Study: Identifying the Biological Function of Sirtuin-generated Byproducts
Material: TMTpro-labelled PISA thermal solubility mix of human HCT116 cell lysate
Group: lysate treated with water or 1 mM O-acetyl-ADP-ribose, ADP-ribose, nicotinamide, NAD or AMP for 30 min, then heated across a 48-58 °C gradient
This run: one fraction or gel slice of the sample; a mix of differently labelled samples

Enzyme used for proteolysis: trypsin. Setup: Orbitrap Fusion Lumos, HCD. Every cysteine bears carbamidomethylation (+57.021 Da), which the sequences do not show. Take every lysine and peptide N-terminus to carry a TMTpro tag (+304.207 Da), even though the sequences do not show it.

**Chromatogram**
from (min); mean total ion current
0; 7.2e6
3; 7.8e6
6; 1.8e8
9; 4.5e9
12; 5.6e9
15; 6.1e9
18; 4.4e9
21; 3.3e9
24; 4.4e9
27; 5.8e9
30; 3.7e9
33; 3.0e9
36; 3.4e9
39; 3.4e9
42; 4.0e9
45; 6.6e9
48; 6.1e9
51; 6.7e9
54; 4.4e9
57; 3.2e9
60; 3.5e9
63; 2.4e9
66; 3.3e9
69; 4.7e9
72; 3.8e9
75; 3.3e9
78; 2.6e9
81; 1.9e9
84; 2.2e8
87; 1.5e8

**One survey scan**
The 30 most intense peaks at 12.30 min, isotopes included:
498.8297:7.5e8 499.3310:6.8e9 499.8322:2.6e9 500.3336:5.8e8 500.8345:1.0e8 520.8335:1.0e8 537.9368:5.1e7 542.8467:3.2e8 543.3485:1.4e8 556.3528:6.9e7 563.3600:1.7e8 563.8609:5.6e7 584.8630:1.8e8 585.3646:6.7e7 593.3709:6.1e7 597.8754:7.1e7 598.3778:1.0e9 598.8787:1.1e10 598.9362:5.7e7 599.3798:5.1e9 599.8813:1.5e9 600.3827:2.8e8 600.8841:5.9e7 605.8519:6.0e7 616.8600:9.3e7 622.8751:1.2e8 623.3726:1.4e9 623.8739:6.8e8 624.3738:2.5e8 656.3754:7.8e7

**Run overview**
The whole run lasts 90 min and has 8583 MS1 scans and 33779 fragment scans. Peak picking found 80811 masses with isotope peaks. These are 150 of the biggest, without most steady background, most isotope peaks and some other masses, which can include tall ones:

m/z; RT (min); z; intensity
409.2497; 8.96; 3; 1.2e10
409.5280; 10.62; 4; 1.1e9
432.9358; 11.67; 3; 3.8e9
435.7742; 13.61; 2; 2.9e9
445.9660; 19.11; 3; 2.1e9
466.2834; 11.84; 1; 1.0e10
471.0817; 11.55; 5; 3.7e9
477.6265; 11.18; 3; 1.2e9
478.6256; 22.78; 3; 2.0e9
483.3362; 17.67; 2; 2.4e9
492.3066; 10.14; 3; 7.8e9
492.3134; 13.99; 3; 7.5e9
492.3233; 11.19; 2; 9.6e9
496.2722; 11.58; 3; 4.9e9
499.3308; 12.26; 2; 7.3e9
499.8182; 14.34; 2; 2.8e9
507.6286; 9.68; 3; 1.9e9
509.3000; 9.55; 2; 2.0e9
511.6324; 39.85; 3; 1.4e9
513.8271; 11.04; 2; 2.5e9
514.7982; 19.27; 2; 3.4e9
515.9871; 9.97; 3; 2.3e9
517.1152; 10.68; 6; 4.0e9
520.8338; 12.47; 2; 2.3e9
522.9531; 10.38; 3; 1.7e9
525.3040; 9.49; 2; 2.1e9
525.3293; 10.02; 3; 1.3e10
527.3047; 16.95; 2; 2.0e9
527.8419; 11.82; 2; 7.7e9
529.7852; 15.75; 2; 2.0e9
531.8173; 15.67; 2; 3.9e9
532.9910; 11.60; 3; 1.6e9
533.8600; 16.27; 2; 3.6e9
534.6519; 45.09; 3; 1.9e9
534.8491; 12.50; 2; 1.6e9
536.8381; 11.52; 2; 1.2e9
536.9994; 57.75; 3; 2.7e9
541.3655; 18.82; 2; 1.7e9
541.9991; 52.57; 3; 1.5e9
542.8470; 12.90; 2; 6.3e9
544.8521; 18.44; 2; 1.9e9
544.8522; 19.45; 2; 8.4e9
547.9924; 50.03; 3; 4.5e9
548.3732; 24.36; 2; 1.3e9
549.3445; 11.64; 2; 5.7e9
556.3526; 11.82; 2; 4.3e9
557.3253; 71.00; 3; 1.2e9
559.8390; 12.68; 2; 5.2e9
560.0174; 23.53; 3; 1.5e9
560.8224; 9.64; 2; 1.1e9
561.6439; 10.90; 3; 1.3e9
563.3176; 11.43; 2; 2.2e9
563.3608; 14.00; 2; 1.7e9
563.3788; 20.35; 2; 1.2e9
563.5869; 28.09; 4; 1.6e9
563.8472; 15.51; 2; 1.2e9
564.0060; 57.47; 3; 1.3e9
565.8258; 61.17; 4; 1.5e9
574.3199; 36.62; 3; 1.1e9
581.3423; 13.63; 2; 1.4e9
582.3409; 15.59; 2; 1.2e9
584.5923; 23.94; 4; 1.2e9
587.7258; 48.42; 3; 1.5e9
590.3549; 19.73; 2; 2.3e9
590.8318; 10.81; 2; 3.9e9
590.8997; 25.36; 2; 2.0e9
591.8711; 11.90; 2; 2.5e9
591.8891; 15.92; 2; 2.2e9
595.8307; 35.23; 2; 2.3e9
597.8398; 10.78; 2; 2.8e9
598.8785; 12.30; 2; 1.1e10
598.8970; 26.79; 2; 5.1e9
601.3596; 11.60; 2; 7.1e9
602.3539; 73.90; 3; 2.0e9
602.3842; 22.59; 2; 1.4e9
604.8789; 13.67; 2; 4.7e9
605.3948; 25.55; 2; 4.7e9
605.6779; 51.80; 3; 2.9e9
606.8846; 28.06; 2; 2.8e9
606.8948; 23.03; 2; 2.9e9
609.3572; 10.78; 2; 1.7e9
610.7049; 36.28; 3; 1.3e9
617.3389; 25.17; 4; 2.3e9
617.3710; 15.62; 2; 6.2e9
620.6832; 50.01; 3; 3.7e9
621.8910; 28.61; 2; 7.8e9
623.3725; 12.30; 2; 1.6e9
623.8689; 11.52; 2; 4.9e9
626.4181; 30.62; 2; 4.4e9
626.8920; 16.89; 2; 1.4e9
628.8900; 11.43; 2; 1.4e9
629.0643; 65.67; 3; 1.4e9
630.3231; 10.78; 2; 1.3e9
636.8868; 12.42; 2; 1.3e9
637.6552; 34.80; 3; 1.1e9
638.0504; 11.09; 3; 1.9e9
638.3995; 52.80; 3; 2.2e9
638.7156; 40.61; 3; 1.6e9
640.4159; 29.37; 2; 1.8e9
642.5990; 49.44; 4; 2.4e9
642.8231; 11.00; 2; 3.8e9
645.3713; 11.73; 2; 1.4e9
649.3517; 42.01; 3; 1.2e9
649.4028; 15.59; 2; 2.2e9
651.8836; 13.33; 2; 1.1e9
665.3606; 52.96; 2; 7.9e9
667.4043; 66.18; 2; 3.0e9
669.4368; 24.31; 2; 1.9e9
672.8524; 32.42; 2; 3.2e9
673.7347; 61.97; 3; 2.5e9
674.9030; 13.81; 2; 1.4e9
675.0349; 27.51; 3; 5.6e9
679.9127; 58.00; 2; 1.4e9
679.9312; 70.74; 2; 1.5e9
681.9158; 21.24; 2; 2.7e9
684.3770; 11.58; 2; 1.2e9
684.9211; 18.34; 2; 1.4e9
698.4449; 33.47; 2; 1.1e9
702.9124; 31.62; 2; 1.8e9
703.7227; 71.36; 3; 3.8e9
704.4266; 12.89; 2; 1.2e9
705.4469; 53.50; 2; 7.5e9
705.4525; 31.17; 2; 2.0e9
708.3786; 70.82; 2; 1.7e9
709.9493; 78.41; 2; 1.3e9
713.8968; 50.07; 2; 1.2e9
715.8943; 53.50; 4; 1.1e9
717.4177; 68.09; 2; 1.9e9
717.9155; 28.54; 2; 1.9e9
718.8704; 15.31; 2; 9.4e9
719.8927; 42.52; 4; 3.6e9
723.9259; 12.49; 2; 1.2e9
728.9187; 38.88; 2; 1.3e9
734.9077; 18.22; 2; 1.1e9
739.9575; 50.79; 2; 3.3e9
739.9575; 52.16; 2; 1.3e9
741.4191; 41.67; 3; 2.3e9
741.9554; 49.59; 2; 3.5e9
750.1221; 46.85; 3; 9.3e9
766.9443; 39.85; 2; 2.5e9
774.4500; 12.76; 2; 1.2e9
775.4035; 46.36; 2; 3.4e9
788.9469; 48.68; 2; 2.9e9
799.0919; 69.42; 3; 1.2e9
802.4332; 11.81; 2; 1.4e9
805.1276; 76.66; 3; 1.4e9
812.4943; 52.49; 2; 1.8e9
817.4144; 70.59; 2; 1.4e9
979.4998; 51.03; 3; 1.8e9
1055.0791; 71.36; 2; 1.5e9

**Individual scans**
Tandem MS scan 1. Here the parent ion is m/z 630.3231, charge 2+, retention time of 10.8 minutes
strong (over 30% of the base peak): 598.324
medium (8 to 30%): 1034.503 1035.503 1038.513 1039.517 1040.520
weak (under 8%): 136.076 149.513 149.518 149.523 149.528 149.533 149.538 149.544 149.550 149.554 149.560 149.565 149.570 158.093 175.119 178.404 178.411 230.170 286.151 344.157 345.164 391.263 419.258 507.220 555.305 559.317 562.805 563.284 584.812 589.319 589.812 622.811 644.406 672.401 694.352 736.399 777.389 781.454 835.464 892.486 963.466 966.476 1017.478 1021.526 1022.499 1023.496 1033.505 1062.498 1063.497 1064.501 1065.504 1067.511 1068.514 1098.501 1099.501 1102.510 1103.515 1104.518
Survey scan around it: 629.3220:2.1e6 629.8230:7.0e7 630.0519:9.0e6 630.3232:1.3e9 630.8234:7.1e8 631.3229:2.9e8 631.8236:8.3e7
Putative peptide: NM(+15.99)GLYGER - 0.90
Fragment ions: precursor-CH4SO++ at 598.32; y1 at 175.12; a1 at 391.26; b4-CH4SO at 672.40; y6 at 694.35; b5-CH4SO at 835.46; b7-CH4SO at 1021.53; y4-NH3 at 507.22; b4 at 736.40; y3-NH3 at 344.16; b1 at 419.26; immonium Y at 136.08; y7-CH4SO at 777.39; b7-NH3 at 1068.51; b3-CH4SO at 559.32; b6-CH4SO at 892.49; y1-NH3 at 158.09; b7-H2O at 1067.51; y2-H2O at 286.15

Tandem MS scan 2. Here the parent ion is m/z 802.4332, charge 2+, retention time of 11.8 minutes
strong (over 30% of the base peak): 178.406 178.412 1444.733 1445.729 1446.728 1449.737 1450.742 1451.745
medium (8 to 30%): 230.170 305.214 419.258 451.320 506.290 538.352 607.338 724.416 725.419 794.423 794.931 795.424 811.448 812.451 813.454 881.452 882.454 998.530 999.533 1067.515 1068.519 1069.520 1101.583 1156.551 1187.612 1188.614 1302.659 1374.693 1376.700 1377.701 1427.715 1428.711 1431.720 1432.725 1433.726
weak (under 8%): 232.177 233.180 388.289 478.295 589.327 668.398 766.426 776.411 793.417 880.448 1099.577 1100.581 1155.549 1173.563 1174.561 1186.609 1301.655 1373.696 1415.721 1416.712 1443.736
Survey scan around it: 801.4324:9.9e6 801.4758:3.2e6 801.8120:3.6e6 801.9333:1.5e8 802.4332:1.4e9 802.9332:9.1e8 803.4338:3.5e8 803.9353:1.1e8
Putative peptide: NSTWSGESK - 0.90
Fragment ions: b1 at 419.26; y2 at 538.35; b3 at 607.34; whole tag at 305.21; y5 at 811.45; y5-NH3 at 794.42; b2 at 506.29; y1 at 451.32; y4 at 724.42; b4 at 793.42; a2 at 478.30; b5 at 880.45; b3-H2O at 589.33

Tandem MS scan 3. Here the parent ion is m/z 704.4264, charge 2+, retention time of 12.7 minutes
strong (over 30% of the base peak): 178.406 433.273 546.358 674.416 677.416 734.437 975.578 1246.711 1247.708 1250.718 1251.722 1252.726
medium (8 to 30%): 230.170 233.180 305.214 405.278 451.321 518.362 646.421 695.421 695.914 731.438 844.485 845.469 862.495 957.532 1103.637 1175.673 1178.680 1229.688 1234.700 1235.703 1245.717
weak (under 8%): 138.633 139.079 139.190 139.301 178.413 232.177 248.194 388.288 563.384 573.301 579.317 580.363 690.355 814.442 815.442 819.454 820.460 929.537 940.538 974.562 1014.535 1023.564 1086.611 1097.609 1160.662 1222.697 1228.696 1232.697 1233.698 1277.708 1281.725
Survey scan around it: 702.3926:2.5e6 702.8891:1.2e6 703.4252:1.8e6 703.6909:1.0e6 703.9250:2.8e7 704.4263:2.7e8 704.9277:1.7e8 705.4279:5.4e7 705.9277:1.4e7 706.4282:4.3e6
Putative peptide: QLQGPEK - 0.99
Fragment ions: y4 at 734.44; b1 at 433.27; b3 at 674.42; y6 at 975.58; y3 at 677.42; b2 at 546.36; b4 at 731.44; y1 at 451.32; y5 at 862.50; y5-NH3 at 845.47; b6 at 957.53; precursor-NH3++ at 695.91; whole tag at 305.21; a1 at 405.28; a2 at 518.36; a3 at 646.42; y5-H2O at 844.49; precursor-H2O++ at 695.42; a6 at 929.54; y2 at 580.36

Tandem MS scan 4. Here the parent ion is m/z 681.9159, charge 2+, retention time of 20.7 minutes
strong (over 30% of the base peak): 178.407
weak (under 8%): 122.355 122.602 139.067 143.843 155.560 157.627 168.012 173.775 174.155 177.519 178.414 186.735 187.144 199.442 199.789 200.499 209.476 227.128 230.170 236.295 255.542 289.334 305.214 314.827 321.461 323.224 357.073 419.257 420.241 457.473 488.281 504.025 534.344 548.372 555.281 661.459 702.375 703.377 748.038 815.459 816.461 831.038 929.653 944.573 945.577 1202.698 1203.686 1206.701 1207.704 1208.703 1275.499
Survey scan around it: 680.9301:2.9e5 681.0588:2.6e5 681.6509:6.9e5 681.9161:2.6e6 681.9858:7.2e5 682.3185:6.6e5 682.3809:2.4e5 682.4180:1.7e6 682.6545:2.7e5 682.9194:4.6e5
Putative peptide: NPADLPK - 0.70
Fragment ions: y2 at 548.37; b1 at 419.26; whole tag at 305.21; b4 at 702.38; y3 at 661.46; b5 at 815.46; y6 at 944.57

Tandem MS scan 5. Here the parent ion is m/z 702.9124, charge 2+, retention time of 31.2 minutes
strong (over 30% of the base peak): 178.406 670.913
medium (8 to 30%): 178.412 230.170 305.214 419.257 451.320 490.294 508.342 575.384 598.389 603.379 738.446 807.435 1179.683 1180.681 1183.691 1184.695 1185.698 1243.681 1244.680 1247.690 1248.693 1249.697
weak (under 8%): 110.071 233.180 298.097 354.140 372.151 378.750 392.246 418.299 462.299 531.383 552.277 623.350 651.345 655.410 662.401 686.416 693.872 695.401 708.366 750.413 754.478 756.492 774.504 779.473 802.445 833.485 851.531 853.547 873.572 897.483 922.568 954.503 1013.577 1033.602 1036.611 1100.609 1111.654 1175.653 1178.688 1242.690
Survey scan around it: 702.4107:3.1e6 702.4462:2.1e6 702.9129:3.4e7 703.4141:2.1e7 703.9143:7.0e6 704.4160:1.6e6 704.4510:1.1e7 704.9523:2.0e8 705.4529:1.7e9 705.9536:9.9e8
Putative peptide: NAIM(+15.99)FGK - 0.99
Fragment ions: precursor-CH4SO++ at 670.91; b3 at 603.38; y4-CH4SO at 738.45; b2 at 490.29; a3 at 575.38; y1 at 451.32; b1 at 419.26; y2 at 508.34; whole tag at 305.21; b6 at 954.50; y3 at 655.41; y4 at 802.45; b4-CH4SO at 686.42; y5-CH4SO at 851.53; b5-CH4SO at 833.49; y6-CH4SO at 922.57; b4 at 750.41; b5 at 897.48; a2 at 462.30

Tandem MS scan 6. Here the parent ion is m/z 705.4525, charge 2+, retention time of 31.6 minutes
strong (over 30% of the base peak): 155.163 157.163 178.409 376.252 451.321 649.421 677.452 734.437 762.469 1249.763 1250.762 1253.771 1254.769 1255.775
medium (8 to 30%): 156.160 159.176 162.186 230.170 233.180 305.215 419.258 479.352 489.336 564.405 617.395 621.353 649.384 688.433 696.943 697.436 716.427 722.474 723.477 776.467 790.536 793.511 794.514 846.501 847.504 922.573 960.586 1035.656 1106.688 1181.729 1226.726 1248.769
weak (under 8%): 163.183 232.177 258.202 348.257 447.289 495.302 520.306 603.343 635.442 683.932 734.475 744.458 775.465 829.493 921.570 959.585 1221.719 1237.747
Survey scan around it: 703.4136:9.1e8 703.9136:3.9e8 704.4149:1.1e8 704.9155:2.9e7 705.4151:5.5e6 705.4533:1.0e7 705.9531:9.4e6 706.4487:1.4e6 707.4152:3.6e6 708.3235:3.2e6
Putative peptide: ALQASALK - 0.99
Fragment ions: y1 at 451.32; b1 at 376.25; b3 at 617.40; b2 at 489.34; whole tag at 305.22; b4 at 688.43; y5 at 793.51; precursor-NH3++ at 696.94; y2 at 564.41; y4 at 722.47; b6 at 846.50; a1 at 348.26; b5 at 775.47; b7 at 959.59; y3 at 635.44; y6 at 921.57

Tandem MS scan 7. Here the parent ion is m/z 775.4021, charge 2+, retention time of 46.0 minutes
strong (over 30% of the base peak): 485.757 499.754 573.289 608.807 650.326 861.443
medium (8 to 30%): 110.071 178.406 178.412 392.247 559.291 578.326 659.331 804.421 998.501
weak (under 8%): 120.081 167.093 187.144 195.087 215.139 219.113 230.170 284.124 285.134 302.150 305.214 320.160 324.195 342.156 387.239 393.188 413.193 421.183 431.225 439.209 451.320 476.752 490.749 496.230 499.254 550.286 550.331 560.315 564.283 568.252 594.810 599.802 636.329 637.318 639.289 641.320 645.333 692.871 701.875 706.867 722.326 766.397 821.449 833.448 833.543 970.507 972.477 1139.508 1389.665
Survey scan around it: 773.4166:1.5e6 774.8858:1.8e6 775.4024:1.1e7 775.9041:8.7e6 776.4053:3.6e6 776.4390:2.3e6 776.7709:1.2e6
Putative peptide: SWPEGHFATIT - 0.99
Fragment ions: b6++ at 499.75; b9-H2O++ at 650.33; b5 at 861.44; b7++ at 573.29; b8++ at 608.81; immonium H at 110.07; b2 at 578.33; b4 at 804.42; b6 at 998.50; b1 at 392.25; b9++ at 659.33; GH-CO internal at 167.09; a6 at 970.51; FAT-H2O internal at 302.15; b2-H2O at 560.32; b6-H2O++ at 490.75; a2 at 550.33; immonium F at 120.08; FAT internal at 320.16; GHF internal at 342.16; b7-H2O++ at 564.28; GH internal at 195.09; HF internal at 285.13; b8-H2O++ at 599.80; FA internal at 219.11; PEGH internal at 421.18; PEGHF internal at 568.25; a5 at 833.45; PEGHFA internal at 639.29; y9 at 972.48; y2-H2O at 215.14; whole tag at 305.21; PEG internal at 284.12; GHFA internal at 413.19; precursor-H2O++ at 766.40; b10-H2O++ at 706.87

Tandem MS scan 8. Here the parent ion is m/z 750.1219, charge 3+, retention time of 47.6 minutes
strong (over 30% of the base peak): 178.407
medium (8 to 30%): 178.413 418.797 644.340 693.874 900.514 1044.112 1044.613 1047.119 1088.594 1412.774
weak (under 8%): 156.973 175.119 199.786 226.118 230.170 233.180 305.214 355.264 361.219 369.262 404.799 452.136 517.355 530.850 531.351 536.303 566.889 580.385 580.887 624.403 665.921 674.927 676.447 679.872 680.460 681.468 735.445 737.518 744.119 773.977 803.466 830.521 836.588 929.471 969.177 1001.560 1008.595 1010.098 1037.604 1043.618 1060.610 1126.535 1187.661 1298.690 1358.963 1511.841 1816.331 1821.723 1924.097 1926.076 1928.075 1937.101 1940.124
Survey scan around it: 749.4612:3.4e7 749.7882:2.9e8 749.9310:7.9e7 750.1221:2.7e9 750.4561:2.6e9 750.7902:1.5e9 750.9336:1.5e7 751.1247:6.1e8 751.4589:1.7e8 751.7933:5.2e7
Putative peptide: KVPQVSTPTLVEVSR - 0.99
Fragment ions: y13 at 1412.77; b2++ at 418.80; y8 at 900.51; y10 at 1088.59; b1++ at 369.26; b4++ at 531.35; b5++ at 580.89; y11 at 1187.66; y14 at 1511.84; b7-H2O++ at 665.92; b7++ at 674.93; y1 at 175.12; y9 at 1001.56; b9++ at 773.98; b1 at 737.52; precursor-H2O+++ at 744.12; b6++ at 624.40; b10++ at 830.52; b2 at 836.59; y3 at 361.22; whole tag at 305.21; y12-NH3 at 1298.69; y7 at 803.47

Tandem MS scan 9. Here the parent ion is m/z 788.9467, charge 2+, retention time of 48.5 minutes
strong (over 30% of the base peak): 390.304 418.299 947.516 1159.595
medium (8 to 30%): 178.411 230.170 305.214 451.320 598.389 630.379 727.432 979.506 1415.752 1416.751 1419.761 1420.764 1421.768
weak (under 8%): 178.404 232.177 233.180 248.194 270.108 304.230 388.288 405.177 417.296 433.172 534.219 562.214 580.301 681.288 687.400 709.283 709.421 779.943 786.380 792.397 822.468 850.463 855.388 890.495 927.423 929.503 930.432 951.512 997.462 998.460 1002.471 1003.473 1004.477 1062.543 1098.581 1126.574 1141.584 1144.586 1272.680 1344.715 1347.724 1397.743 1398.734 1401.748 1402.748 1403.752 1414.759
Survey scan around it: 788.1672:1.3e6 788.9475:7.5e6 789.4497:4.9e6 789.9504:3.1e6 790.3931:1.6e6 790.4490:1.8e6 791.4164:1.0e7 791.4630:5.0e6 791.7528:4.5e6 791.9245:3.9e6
Putative peptide: LPDGYEFK - 0.99
Fragment ions: y7 at 1159.60; b1 at 418.30; y5 at 947.52; a1 at 390.30; whole tag at 305.21; y2 at 598.39; b3 at 630.38; y1 at 451.32; y3 at 727.43; b6 at 979.51; b7 at 1126.57; b5 at 850.46; y6 at 1062.54; y7-H2O at 1141.58; PDGYE internal at 562.21; y4 at 890.50; PDGYEF internal at 709.28; a5 at 822.47; b4 at 687.40; y7++ at 580.30; precursor-H2O++ at 779.94; y3-H2O at 709.42; PDGY internal at 433.17; a7 at 1098.58; PDG internal at 270.11; a6 at 951.51; y5-H2O at 929.50

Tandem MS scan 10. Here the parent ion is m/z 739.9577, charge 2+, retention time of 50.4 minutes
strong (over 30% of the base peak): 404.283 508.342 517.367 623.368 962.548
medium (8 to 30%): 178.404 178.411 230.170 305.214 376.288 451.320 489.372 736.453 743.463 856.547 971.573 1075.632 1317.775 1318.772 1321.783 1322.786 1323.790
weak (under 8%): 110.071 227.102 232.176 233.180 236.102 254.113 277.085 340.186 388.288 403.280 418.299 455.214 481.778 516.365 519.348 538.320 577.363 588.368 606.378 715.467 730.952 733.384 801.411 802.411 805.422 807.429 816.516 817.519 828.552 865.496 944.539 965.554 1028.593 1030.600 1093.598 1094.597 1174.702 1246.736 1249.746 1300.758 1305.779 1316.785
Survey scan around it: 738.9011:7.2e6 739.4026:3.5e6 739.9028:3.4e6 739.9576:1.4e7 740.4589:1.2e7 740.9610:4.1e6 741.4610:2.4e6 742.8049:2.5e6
Putative peptide: VIPELN(+0.98)GK - 0.99
Fragment ions: b1 at 404.28; y6 at 962.55; b2 at 517.37; y2 at 508.34; y3 at 623.37; b6 at 971.57; y7 at 1075.63; y4 at 736.45; a1 at 376.29; whole tag at 305.21; b4 at 743.46; b5 at 856.55; y1 at 451.32; a2 at 489.37; y6-H2O at 944.54; y6++ at 481.78; y5 at 865.50; b7 at 1028.59; PE internal at 227.10; IPE internal at 340.19; a5 at 828.55; PELN(+0.98) internal at 455.21; precursor-H2O++ at 730.95; y7++ at 538.32; a4 at 715.47

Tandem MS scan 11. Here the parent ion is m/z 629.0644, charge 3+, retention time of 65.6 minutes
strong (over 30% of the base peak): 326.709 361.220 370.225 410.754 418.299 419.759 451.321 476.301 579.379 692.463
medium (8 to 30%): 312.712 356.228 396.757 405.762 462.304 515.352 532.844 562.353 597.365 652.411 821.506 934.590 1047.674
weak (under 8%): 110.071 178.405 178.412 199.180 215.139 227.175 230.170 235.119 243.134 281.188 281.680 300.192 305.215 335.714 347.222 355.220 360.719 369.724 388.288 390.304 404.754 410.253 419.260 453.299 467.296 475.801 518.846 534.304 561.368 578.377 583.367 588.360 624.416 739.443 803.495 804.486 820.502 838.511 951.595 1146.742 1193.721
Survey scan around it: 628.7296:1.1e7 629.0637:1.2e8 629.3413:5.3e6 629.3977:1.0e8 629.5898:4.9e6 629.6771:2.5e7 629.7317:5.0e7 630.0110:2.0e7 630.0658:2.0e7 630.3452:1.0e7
Putative peptide: LPHSVLLEIQK - 0.99
Fragment ions: b4++ at 370.23; b4-H2O++ at 361.22; b5-H2O++ at 410.75; b6++ at 476.30; b5++ at 419.76; b3++ at 326.71; y2 at 579.38; y1 at 451.32; y3 at 692.46; b1 at 418.30; y4 at 821.51; b8++ at 597.37; y5 at 934.59; y2-NH3 at 562.35; b7++ at 532.84; b2 at 515.35; y6 at 1047.67; b3 at 652.41; y4-H2O at 803.50; immonium H at 110.07; whole tag at 305.22; b4 at 739.44; b5 at 838.51; y2-H2O at 561.37; b6-H2O++ at 467.30; b6 at 951.60; LE internal at 243.13; b5-H2O at 820.50; PH internal at 235.12; b8 at 1193.72; y2-NH3++ at 281.68; a1 at 390.30; LL internal at 227.18; y7 at 1146.74; LE-CO internal at 215.14; a3 at 624.42; y4-NH3 at 804.49; LL-CO internal at 199.18; SVL internal at 300.19; PHSVL internal at 534.30; b8-H2O++ at 588.36

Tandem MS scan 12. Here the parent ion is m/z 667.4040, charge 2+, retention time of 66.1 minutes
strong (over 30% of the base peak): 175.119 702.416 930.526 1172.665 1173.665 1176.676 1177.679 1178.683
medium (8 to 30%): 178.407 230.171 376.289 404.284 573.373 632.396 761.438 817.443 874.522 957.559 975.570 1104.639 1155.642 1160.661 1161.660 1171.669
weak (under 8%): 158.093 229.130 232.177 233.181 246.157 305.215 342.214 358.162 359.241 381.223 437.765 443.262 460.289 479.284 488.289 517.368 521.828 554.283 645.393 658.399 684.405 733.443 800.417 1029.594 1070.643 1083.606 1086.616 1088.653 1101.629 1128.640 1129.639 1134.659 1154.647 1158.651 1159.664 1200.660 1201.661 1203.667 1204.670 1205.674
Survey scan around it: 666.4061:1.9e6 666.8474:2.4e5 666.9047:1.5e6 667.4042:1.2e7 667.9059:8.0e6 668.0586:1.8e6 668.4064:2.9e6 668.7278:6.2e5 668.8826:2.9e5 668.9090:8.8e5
Putative peptide: VLDELTLAR - 0.99
Fragment ions: y6 at 702.42; y1 at 175.12; y8 at 930.53; b3 at 632.40; b4 at 761.44; y5 at 573.37; b1 at 404.28; b6 at 975.57; b5 at 874.52; b6-H2O at 957.56; y7 at 817.44; a1 at 376.29; y2-NH3 at 229.13; b2 at 517.37; precursor-H2O++ at 658.40; whole tag at 305.22; b7 at 1088.65; y3-NH3 at 342.21; b7-H2O at 1070.64; y2 at 246.16; y3 at 359.24; y1-NH3 at 158.09; y4 at 460.29; y6-H2O at 684.41; y4-NH3 at 443.26; LDE internal at 358.16; a4 at 733.44; y7-NH3 at 800.42

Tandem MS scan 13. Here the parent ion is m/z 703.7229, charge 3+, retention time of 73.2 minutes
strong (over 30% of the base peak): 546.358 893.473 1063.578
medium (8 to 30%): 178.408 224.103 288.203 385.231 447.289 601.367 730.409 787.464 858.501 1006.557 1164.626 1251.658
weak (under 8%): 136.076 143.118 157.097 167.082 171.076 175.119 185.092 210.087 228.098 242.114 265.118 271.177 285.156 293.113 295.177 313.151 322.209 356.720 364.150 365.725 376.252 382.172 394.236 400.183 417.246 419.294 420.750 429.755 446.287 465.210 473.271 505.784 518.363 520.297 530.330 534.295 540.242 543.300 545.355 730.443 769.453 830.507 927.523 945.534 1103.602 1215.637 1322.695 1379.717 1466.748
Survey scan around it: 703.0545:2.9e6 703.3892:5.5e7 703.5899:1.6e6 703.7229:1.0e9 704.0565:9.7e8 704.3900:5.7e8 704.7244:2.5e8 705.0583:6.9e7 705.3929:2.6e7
Putative peptide: AAVPSGASTGIYEALELR - 0.99
Fragment ions: b3 at 546.36; y7 at 893.47; y9 at 1063.58; b2 at 447.29; y5 at 601.37; PSG-H2O internal at 224.10; y6 at 730.41; y11 at 1251.66; y8 at 1006.56; y10 at 1164.63; y2 at 288.20; b6 at 787.46; b7 at 858.50; y1 at 175.12; PSGA internal at 313.15; y4 at 530.33; a3 at 518.36; PSG internal at 242.11; y3 at 417.25; b1 at 376.25; b10 at 1103.60; y14 at 1466.75; immonium Y at 136.08; b8-H2O at 927.52; y13 at 1379.72; b5 at 730.44; b8 at 945.53; PS-H2O internal at 167.08; YE internal at 293.11; YEA internal at 364.15; PS internal at 185.09; y12 at 1322.70; PSGAS internal at 400.18; PS-CO internal at 157.10; y2-NH3 at 271.18; a7 at 830.51; b6-H2O at 769.45; a2 at 419.29; YE-CO internal at 265.12

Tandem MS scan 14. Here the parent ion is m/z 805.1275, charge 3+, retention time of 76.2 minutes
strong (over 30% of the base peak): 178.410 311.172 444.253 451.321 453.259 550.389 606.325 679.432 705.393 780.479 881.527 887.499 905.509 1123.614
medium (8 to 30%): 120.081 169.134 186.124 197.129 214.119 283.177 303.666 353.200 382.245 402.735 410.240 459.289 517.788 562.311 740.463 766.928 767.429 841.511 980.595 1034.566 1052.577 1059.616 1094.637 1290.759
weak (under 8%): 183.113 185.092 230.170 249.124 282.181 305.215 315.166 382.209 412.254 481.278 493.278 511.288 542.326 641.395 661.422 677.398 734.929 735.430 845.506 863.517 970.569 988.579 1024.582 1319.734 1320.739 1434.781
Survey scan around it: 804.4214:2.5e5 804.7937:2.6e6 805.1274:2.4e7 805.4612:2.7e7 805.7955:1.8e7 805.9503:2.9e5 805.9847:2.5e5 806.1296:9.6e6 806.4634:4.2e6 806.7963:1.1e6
Putative peptide: PGM(+15.99)VVTFAPVNVTTEVK - 0.95
Fragment ions: y1 at 451.32; b8 at 1123.61; y2 at 550.39; y5 at 881.53; PVN internal at 311.17; y4 at 780.48; b4 at 705.39; b3 at 606.33; y3 at 679.43; b6-H2O at 887.50; b6 at 905.51; b7 at 1052.58; immonium F at 120.08; b8-CH4SO at 1059.62; PVNV internal at 410.24; y9 at 1290.76; PV-CO internal at 169.13; y7 at 1094.64; b7-H2O at 1034.57; PV internal at 197.13; y6 at 980.60; b5-CH4SO at 740.46; VN-CO internal at 186.12; VN internal at 214.12; b2 at 459.29; b6-CH4SO at 841.51; b4-CH4SO at 641.40; b10 13C at 1320.74; APVN internal at 382.21; b7-CH4SO at 988.58; whole tag at 305.22; a7 at 1024.58; y3-H2O at 661.42; y5-H2O at 863.52; a4 at 677.40; b10 at 1319.73; NVT internal at 315.17; PVNVT internal at 511.29; b3-CH4SO at 542.33; TF internal at 249.12

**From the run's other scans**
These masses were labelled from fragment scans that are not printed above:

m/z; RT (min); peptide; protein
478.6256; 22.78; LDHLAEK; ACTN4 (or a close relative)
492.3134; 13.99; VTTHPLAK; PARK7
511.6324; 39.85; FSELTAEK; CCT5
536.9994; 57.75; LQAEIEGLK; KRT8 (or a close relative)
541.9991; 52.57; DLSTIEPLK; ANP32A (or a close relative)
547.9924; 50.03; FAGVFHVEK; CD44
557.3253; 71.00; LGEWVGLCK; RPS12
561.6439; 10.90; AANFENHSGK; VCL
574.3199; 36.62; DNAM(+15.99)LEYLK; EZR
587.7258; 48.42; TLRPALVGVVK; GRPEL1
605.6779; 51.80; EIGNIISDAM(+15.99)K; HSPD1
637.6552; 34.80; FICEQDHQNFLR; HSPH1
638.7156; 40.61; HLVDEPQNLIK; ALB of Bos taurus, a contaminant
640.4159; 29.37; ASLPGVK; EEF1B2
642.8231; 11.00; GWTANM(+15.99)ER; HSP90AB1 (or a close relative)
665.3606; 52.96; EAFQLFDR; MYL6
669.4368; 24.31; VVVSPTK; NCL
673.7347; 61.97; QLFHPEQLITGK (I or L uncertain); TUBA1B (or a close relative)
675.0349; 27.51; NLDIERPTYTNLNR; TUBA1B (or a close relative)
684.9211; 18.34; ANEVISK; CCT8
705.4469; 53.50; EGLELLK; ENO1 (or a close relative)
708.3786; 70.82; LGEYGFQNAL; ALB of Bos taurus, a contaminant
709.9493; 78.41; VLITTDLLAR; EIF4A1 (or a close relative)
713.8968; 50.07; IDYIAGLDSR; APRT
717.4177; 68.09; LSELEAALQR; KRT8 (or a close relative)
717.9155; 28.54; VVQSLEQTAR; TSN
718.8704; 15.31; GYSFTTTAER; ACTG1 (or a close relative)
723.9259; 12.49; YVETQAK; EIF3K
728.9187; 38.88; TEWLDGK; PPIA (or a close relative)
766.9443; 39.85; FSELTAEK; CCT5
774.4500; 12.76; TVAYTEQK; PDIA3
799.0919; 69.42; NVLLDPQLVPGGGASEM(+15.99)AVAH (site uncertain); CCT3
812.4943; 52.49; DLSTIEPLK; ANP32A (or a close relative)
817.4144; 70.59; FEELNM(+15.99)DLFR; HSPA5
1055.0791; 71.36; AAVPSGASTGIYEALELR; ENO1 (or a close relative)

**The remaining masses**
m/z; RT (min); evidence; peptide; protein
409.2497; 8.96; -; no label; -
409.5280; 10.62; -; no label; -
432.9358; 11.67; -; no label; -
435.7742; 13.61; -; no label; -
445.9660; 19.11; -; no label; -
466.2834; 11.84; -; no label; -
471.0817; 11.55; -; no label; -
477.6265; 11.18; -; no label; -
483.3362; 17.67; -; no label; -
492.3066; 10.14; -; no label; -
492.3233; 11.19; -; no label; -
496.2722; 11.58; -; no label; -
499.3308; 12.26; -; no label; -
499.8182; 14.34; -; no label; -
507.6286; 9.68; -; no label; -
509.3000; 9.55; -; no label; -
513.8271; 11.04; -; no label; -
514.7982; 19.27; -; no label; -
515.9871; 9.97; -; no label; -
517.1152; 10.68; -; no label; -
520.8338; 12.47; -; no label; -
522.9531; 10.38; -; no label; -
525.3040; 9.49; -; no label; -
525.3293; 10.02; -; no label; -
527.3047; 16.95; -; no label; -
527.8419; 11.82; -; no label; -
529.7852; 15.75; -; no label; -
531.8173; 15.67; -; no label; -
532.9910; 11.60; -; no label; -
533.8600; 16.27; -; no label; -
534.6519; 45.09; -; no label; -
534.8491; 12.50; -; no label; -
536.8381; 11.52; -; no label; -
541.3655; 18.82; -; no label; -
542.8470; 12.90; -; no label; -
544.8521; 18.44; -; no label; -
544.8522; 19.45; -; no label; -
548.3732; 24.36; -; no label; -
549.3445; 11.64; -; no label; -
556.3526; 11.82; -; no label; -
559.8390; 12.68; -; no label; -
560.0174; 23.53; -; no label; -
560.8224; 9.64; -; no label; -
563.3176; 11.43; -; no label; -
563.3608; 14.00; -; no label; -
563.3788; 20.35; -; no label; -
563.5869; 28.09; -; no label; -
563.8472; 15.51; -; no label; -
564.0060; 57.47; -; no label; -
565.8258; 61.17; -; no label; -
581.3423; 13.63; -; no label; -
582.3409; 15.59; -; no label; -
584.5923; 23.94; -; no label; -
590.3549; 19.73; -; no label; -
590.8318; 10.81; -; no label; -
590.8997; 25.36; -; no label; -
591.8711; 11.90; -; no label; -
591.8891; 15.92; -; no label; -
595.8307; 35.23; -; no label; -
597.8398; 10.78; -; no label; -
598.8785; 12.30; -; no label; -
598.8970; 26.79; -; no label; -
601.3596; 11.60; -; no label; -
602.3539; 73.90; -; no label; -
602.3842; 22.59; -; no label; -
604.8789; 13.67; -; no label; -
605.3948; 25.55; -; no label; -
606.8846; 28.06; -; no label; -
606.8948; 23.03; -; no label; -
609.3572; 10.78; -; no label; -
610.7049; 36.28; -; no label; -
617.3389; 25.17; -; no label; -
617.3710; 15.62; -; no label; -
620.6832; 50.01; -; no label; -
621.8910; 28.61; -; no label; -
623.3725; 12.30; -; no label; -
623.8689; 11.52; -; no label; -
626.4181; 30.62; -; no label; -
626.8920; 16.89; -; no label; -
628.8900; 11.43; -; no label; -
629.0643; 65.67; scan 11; LPHSVLLEIQK; PSAT1
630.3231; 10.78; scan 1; NM(+15.99)GLYGER; GOT2
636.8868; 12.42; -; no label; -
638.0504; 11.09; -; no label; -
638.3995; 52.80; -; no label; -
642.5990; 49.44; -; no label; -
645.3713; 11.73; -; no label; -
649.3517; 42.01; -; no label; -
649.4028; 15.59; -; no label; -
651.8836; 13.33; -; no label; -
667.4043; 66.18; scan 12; VLDELTLAR; KRT19 (or a close relative)
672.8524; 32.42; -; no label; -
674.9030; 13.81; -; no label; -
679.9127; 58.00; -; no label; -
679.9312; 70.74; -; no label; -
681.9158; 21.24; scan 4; NPADLPK (uncertain); EEF2, if the peptide is right
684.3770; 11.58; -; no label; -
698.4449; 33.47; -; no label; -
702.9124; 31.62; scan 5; NAIM(+15.99)FGK; SUPT16H
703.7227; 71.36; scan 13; AAVPSGASTGIYEALELR; ENO1 (or a close relative)
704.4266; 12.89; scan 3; QLQGPEK; PLIN3
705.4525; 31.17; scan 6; ALQASALK; ALDOA
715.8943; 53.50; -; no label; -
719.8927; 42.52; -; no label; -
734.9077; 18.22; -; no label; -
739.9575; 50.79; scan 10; VIPELN(+0.98)GK; GAPDH
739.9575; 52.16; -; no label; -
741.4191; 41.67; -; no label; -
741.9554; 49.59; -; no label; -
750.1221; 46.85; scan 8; KVPQVSTPTLVEVSR; ALB of Bos taurus, a contaminant
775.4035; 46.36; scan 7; SWPEGHFATIT; AHSA1
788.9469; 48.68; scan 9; LPDGYEFK; LGALS1
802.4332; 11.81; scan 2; NSTWSGESK; NCL
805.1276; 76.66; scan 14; PGM(+15.99)VVTFAPVNVTTEVK; EEF1A1 (or a close relative)
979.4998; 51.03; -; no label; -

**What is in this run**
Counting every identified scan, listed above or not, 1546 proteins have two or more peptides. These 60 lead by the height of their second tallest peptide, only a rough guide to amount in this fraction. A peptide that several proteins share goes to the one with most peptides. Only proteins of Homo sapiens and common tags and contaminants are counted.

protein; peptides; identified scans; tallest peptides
Alpha-enolase (ENO1, P06733); 30; 89; 7.5e9 3.8e9 1.8e8
Tubulin alpha-1B chain (TUBA1B, P68363) (or a close relative); 17; 49; 5.6e9 2.5e9 1.7e8
Fructose-bisphosphate aldolase A (ALDOA, P04075); 16; 30; 3.2e9 2.0e9 8.1e8
Keratin, type II cytoskeletal 8 (KRT8, P05787); 14; 38; 2.7e9 1.9e9 1.7e8
Albumin (ALB, P02769, Bos taurus), a common contaminant; 20; 47; 9.3e9 1.7e9 1.6e9
Nucleolin (NCL, P19338); 4; 6; 1.9e9 1.4e9 6.7e5
Ezrin (EZR, P15311); 13; 31; 1.1e9 1.1e9 9.0e7
Vinculin (VCL, P18206); 11; 22; 1.3e9 8.8e8 1.2e8
Aspartate aminotransferase, mitochondrial (GOT2, P00505); 8; 13; 1.3e9 8.1e8 1.9e8
T-complex protein 1 subunit epsilon (CCT5, P48643); 12; 29; 1.4e9 7.1e8 6.2e8
Peptidyl-prolyl cis-trans isomerase A (PPIA, P62937); 8; 13; 1.3e9 7.1e8 1.6e7
Small ribosomal subunit protein uS2 (RPSA, P08865) (or a close relative); 3; 10; 7.2e8 6.0e8 3.9e7
60 kDa heat shock protein, mitochondrial (HSPD1, P10809); 15; 30; 2.9e9 5.2e8 1.2e8
Integrin beta-1 (ITGB1, P05556); 8; 17; 8.8e8 4.8e8 1.7e7
Myosin-9 (MYH9, P35579); 13; 19; 1.0e9 4.6e8 4.0e8
Elongation factor 2 (EEF2, P13639); 21; 33; 2.7e9 4.3e8 1.5e8
Keratin, type I cytoskeletal 18 (KRT18, P05783); 11; 16; 4.6e8 4.3e8 5.5e7
L-lactate dehydrogenase B chain (LDHB, P07195); 16; 29; 7.0e8 4.2e8 5.7e7
T-complex protein 1 subunit theta (CCT8, P50990); 18; 27; 1.4e9 3.4e8 6.5e7
T-complex protein 1 subunit gamma (CCT3, P49368); 7; 9; 1.2e9 3.3e8 1.7e8
GrpE protein homolog 1, mitochondrial (GRPEL1, Q9HAV7); 2; 2; 1.5e9 2.9e8
6-phosphogluconate dehydrogenase, decarboxylating (PGD, P52209); 8; 9; 7.0e8 2.8e8 1.2e8
Trypsin (P00761, Sus scrofa), a common contaminant; 6; 8; 5.0e8 2.8e8 1.4e7
Serine hydroxymethyltransferase, mitochondrial (SHMT2, P34897); 10; 13; 7.5e8 2.7e8 3.7e7
Alpha-2-HS-glycoprotein (AHSG, P12763, Bos taurus), a common contaminant; 9; 10; 8.9e8 2.7e8 3.2e7
Actin, cytoplasmic 2 (ACTG1, P63261) (or a close relative); 23; 44; 9.4e9 2.6e8 2.1e8
Heat shock protein HSP 90-beta (HSP90AB1, P08238); 29; 36; 3.8e9 2.6e8 8.9e7
A-kinase anchor protein 12 (AKAP12, Q02952); 13; 21; 2.8e8 2.6e8 4.8e7
Annexin A2 (ANXA2, P07355); 6; 9; 3.4e8 2.5e8 1.6e7
Nascent polypeptide-associated complex subunit alpha (NACA, Q13765); 3; 11; 2.7e8 2.4e8 7.8e5
Triosephosphate isomerase (TPI1, P60174); 10; 17; 2.5e8 2.1e8 1.9e8
Calpain-1 catalytic subunit (CAPN1, P07384); 8; 11; 4.6e8 2.1e8 8.1e7
ATP-dependent 6-phosphofructokinase, platelet type (PFKP, Q01813); 12; 18; 6.3e8 2.0e8 1.4e8
UV excision repair protein RAD23 homolog B (RAD23B, P54727); 4; 6; 7.1e8 2.0e8 3.3e7
Heat shock cognate 71 kDa protein (HSPA8, P11142); 21; 44; 8.6e8 1.9e8 1.6e8
WD repeat-containing protein 1 (WDR1, O75083); 10; 11; 2.8e8 1.9e8 2.2e7
Heterogeneous nuclear ribonucleoprotein D0 (HNRNPD, Q14103); 4; 8; 6.6e8 1.9e8 1.0e7
Filamin-A (FLNA, P21333); 16; 20; 1.9e8 1.8e8 1.3e8
Glutathione synthetase (GSS, P48637); 9; 11; 1.9e8 1.8e8 1.3e8
ATP-binding cassette sub-family E member 1 (ABCE1, P61221); 5; 6; 3.7e8 1.8e8 2.7e7
Glyceraldehyde-3-phosphate dehydrogenase (GAPDH, P04406); 27; 39; 3.3e9 1.7e8 1.4e8
Pyruvate kinase PKM (PKM, P14618); 21; 33; 3.0e9 1.7e8 8.4e7
Eukaryotic initiation factor 4A-I (EIF4A1, P60842); 5; 14; 1.3e9 1.7e8 2.2e7
Alpha-actinin-4 (ACTN4, O43707); 8; 11; 2.0e9 1.7e8 4.7e7
Stress-induced-phosphoprotein 1 (STIP1, P31948); 6; 15; 9.6e8 1.6e8 1.4e8
Eukaryotic translation initiation factor 3 subunit C-like protein (EIF3CL, B5ME19) (or a close relative); 6; 6; 3.4e8 1.6e8 7.3e6
Phosphopentomutase (PGM2, Q96G03); 3; 6; 1.8e8 1.6e8 7.0e5
Elongation factor 1-delta (EEF1D, P29692); 6; 16; 2.5e8 1.5e8 8.2e7
26S proteasome non-ATPase regulatory subunit 2 (PSMD2, Q13200); 6; 10; 4.0e8 1.5e8 1.7e7
Phosphatidylinositol transfer protein alpha isoform (PITPNA, Q00169); 4; 5; 3.4e8 1.5e8 8.0e7
Far upstream element-binding protein 1 (FUBP1, Q96AE4); 12; 24; 2.8e8 1.4e8 9.6e6
Adenosylhomocysteinase (AHCY, P23526); 9; 20; 1.0e9 1.4e8 7.0e7
Fascin (FSCN1, Q16658); 9; 13; 1.0e9 1.4e8 1.0e8
Small ribosomal subunit protein uS3 (RPS3, P23396); 7; 13; 1.7e8 1.4e8 2.8e7
Carboxypeptidase D (CPD, O75976); 9; 10; 3.1e8 1.4e8 6.7e7
Elongation factor 1-beta (EEF1B2, P24534); 3; 10; 1.8e9 1.4e8 2.8e6
Filamin-B (FLNB, O75369); 30; 40; 3.0e8 1.3e8 8.3e7
Eukaryotic translation initiation factor 4B (EIF4B, P23588); 4; 5; 5.3e8 1.3e8 6.4e7
Serine/threonine-protein kinase PAK 2 (PAK2, Q13177); 7; 12; 5.6e8 1.2e8 1.1e7
Parkinson disease protein 7 (PARK7, Q99497); 8; 10; 7.5e9 1.2e8 4.8e7